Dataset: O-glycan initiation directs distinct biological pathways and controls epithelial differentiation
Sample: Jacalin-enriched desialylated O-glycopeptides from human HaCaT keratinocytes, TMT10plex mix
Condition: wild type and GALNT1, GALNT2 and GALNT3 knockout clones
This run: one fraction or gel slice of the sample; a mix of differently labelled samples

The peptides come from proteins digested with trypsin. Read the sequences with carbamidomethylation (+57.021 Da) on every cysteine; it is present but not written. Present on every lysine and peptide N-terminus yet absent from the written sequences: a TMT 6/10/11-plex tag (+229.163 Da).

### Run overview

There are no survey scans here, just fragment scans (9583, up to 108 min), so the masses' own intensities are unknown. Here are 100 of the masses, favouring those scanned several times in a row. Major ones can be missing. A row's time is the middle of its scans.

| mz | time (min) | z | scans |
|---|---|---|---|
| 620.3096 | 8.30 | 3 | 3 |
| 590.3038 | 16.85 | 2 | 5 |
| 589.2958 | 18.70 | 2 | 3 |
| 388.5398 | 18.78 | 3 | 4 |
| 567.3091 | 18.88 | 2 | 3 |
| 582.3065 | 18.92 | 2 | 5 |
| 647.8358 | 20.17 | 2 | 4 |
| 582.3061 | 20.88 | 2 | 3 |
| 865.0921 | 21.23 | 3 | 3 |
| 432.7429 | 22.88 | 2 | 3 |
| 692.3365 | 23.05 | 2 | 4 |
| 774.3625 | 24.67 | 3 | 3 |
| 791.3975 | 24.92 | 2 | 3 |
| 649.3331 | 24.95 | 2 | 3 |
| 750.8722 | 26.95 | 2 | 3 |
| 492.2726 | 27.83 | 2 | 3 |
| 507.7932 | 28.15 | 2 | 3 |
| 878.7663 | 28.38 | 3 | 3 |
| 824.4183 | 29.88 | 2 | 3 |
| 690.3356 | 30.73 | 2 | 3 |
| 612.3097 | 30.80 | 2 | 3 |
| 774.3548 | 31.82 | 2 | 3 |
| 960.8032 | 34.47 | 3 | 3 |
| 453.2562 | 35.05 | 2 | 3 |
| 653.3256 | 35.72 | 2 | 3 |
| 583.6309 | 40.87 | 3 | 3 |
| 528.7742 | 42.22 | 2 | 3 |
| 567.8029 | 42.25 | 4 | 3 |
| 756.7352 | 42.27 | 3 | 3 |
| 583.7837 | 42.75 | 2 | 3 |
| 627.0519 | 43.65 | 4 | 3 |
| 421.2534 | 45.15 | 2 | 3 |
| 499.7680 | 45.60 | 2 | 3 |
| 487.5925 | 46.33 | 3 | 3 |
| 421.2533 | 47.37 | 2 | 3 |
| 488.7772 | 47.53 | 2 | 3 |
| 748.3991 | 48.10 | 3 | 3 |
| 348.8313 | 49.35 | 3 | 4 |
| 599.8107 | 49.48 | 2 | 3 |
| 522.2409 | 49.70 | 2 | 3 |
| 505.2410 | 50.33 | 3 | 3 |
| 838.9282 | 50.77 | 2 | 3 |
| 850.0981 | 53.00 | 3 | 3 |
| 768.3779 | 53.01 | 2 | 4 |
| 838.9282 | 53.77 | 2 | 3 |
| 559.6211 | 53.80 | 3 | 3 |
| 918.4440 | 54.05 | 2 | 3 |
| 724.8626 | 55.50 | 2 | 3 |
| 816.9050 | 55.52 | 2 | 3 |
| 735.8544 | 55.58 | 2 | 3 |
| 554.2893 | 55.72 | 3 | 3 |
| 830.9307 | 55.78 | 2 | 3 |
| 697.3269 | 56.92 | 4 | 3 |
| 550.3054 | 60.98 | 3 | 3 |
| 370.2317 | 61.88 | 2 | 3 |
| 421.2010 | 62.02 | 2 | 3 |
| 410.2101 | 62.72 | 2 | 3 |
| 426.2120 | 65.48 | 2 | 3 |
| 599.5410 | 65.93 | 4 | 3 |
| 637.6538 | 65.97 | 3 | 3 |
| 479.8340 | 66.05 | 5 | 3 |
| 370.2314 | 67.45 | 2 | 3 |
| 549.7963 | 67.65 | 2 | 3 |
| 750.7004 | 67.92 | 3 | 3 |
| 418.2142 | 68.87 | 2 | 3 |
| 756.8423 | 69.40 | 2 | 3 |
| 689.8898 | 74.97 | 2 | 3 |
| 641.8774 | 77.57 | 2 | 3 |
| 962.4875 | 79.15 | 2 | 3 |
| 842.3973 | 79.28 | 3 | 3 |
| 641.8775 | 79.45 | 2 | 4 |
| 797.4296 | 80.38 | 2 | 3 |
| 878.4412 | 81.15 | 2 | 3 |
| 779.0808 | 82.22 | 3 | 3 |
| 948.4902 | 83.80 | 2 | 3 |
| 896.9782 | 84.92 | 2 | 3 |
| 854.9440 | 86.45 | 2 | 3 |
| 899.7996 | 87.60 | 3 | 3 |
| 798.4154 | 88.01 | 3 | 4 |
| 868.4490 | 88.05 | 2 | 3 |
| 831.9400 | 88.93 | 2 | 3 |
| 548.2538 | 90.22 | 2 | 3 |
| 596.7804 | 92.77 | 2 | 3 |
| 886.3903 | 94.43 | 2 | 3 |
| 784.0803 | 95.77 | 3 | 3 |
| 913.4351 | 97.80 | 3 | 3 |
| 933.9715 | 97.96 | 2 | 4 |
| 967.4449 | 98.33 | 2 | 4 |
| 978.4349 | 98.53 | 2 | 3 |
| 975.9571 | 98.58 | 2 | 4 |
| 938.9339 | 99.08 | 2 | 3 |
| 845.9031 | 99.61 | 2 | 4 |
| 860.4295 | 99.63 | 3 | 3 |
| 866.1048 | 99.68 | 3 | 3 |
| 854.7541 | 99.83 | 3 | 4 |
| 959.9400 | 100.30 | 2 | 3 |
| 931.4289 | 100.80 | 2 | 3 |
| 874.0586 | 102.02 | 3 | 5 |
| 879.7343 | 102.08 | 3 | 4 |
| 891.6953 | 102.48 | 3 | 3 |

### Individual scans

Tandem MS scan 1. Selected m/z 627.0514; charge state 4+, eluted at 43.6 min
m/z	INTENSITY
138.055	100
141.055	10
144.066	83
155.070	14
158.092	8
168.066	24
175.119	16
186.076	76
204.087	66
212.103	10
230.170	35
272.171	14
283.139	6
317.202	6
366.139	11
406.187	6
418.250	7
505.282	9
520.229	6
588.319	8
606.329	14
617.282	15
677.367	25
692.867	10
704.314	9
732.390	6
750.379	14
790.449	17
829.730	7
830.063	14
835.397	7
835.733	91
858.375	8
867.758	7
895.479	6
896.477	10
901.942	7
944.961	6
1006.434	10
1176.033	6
Fragment annotation:
y1-NH3 158.092
y1 175.119
tag ion 230.170
PNA internal 283.139
b1 317.202
y3 406.187
b2 418.250
b3 505.282
y4 520.229
b4-H2O 588.319
b4 606.329
y5 617.282
b5 677.367
b11²⁺ 692.867
y6 704.314
b12²⁺ 750.379
b6 790.449
parent³⁺ 835.733
y15²⁺ 858.375
b16²⁺ 944.961
y9 1006.434
Proposed peptide: STSTALPPREDDSSQSPNACR - firm, 99%
Source protein: Endoplasmic reticulum-Golgi intermediate compartment protein 2 (ERGIC2, Q96RQ1)

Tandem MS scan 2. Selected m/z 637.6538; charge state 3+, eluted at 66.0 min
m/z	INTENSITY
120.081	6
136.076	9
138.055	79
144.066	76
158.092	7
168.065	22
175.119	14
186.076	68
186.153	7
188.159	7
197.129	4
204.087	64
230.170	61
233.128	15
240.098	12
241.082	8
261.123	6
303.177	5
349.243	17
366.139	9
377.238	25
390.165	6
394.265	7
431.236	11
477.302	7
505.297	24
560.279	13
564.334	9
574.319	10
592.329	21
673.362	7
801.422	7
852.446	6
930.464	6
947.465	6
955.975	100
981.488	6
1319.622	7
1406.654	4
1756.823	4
Fragment annotation:
immonium F 120.081
immonium Y 136.076
y1-NH3 158.092
y1 175.119
tag ion 230.170
y2 303.177
a1 349.243
b1 377.238
PYE internal 390.165
y3 431.236
a2 477.302
b2 505.297
y4 560.279
a3 564.334
b3-H2O 574.319
b3 592.329
y5 673.362
y6 801.422
b5 852.446
y7 930.464
parent²⁺ 955.975
b6 981.488
y10 1319.622
y11 1406.654
Proposed peptide: FQSPYEEQLEQQR - firm, 99%
Source protein: Golgi integral membrane protein 4 (GOLIM4, O00461)

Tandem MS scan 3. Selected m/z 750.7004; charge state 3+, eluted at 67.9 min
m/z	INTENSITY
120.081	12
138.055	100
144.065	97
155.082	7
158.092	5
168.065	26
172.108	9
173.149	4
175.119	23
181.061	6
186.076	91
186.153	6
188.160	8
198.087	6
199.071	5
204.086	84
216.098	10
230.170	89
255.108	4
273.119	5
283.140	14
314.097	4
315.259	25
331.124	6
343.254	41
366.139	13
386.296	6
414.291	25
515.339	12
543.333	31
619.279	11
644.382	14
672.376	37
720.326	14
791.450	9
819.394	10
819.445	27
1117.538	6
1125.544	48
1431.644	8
Fragment annotation:
immonium F 120.081
y1-NH3 158.092
y1 175.119
TGG-H2O internal 198.087
TGG internal 216.098
tag ion 230.170
y2-NH3 273.119
PGQ internal 283.140
a1 315.259
SQD internal 331.124
b1 343.254
a2 386.296
b2 414.291
a3 515.339
b3 543.333
y6 619.279
a4 644.382
b4 672.376
y7 720.326
a5 791.450
y8 819.394
b5 819.445
parent²⁺ 1125.544
y14 1431.644
Proposed peptide: LAEEFPGQSQDVTGGSQDR - firm, 99%
Source protein: Solute carrier family 38 member 10 (SLC38A10, Q9HBR0)

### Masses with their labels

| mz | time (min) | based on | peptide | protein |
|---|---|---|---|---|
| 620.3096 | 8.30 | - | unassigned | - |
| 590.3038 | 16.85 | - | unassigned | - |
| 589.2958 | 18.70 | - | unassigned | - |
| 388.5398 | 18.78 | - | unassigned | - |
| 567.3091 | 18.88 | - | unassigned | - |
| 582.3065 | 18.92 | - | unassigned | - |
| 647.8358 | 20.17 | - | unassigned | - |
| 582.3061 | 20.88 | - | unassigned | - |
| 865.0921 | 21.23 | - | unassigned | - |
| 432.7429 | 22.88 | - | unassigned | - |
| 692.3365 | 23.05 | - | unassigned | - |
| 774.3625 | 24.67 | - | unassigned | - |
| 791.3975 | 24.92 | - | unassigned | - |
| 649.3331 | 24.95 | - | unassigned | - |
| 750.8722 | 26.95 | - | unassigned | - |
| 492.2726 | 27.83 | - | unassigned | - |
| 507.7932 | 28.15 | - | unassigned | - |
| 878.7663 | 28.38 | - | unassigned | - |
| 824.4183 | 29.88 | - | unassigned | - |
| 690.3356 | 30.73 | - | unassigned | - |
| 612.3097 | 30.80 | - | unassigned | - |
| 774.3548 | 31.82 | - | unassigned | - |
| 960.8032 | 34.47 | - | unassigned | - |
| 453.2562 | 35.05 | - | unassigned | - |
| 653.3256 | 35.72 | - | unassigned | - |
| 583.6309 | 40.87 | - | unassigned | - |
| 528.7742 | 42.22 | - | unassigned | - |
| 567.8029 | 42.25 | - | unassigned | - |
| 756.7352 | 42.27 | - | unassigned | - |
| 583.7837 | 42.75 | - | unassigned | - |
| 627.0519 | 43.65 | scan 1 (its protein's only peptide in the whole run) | STSTALPPREDDSSQSPNACR | ERGIC2 (rests on one peptide) |
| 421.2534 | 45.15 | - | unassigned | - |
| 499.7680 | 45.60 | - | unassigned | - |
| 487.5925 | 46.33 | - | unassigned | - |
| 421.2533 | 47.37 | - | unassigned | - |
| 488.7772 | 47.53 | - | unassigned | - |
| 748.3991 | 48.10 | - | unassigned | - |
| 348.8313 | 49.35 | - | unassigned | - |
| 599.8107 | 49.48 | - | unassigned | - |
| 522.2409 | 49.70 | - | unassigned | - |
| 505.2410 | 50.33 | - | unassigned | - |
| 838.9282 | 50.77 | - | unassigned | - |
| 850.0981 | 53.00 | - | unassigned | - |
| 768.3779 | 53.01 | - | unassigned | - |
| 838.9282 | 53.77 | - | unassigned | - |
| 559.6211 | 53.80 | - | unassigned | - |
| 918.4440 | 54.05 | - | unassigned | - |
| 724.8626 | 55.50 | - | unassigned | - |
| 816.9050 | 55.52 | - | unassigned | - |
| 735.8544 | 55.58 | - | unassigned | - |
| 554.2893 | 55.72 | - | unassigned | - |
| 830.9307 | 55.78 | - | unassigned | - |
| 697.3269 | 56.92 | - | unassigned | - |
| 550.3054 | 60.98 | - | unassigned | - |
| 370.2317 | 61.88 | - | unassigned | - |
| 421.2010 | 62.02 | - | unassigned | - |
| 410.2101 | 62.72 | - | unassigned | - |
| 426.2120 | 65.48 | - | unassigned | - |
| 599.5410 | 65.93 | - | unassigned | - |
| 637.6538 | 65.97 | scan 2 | FQSPYEEQLEQQR | GOLIM4 |
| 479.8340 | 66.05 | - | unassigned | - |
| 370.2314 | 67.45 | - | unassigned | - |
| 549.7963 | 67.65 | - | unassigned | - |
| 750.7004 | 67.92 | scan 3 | LAEEFPGQSQDVTGGSQDR | SLC38A10 |
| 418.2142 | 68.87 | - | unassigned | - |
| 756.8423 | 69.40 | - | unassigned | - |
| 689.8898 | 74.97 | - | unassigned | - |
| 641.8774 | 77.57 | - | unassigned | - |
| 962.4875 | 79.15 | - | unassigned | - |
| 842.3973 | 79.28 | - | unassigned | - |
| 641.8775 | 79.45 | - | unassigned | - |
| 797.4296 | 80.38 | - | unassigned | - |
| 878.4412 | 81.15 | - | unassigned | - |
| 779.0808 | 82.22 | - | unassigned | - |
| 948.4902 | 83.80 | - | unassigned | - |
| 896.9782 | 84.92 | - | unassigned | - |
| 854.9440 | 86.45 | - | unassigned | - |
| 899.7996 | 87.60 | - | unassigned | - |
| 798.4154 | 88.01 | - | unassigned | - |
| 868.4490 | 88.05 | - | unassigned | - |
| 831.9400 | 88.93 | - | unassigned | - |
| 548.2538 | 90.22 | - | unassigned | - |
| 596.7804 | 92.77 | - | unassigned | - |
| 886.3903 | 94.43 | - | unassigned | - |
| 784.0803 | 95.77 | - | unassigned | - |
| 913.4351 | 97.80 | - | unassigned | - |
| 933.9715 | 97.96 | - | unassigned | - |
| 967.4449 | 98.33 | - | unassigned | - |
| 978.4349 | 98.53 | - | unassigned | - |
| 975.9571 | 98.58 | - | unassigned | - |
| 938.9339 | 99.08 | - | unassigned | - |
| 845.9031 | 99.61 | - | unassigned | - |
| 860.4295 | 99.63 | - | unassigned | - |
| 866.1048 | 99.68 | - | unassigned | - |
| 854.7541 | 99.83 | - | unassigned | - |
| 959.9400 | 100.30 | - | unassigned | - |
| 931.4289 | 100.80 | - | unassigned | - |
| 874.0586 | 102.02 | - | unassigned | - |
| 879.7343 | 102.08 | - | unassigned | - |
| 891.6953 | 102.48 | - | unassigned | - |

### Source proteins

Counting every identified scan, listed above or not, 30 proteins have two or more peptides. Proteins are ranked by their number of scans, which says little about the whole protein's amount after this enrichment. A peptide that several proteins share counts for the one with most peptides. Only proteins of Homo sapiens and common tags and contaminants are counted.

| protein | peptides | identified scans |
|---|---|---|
| Trans-Golgi network integral membrane protein 2 (TGOLN2, O43493) | 9 | 19 |
| Transferrin receptor protein 1 (TFRC, P02786) | 5 | 19 |
| Golgi integral membrane protein 4 (GOLIM4, O00461) | 6 | 12 |
| Solute carrier family 38 member 10 (SLC38A10, Q9HBR0) | 6 | 11 |
| Endoplasmic reticulum mannosyl-oligosaccharide 1,2-alpha-mannosidase (MAN1B1, Q9UKM7) | 4 | 11 |
| Retinoic acid-induced protein 3 (GPRC5A, Q8NFJ5) | 3 | 10 |
| Ephrin-B1 (EFNB1, P98172) | 3 | 9 |
| Glucosidase 2 subunit beta (PRKCSH, P14314) | 5 | 8 |
| Golgi membrane protein 1 (GOLM1, Q8NBJ4) | 2 | 8 |
| Syndecan-4 (SDC4, P31431) | 4 | 7 |
| Dystroglycan 1 (DAG1, Q14118) | 3 | 7 |
| Endoplasmic reticulum resident protein 44 (ERP44, Q9BS26) | 2 | 7 |
| Nucleobindin-1 (NUCB1, Q02818) | 3 | 6 |
| Kunitz-type protease inhibitor 2 (SPINT2, O43291) | 3 | 6 |
| N-acetylglucosamine-1-phosphotransferase subunits alpha/beta (GNPTAB, Q3T906) | 2 | 6 |
| Endoplasmic reticulum-Golgi intermediate compartment protein 3 (ERGIC3, Q9Y282) | 4 | 5 |
| Syndecan-1 (SDC1, P18827) | 3 | 5 |
| Carbonic anhydrase 9 (CA9, Q16790) | 2 | 4 |
| Carboxypeptidase D (CPD, O75976) | 2 | 4 |
| Polypeptide N-acetylgalactosaminyltransferase 5 (GALNT5, Q7Z7M9) | 3 | 3 |
| Extracellular matrix protein 1 (ECM1, Q16610) | 2 | 3 |
| Protocadherin Fat 2 (FAT2, Q9NYQ8) | 2 | 3 |
| Putative divalent cation/proton antiporter TMEM165 (TMEM165, Q9HC07) | 2 | 3 |
| Neudesin (NENF, Q9UMX5) | 2 | 3 |
| Basement membrane-specific heparan sulfate proteoglycan core protein (HSPG2, P98160) | 2 | 3 |
| Nectin-1 (NECTIN1, Q15223) | 2 | 3 |
| Heparan-sulfate 6-O-sulfotransferase 1 (HS6ST1, O60243) | 2 | 2 |
| Polypeptide N-acetylgalactosaminyltransferase 10 (GALNT10, Q86SR1) | 2 | 2 |
| Protein shisa-5 (SHISA5, Q8N114) | 2 | 2 |
| Junctional adhesion molecule A (F11R, Q9Y624) | 2 | 2 |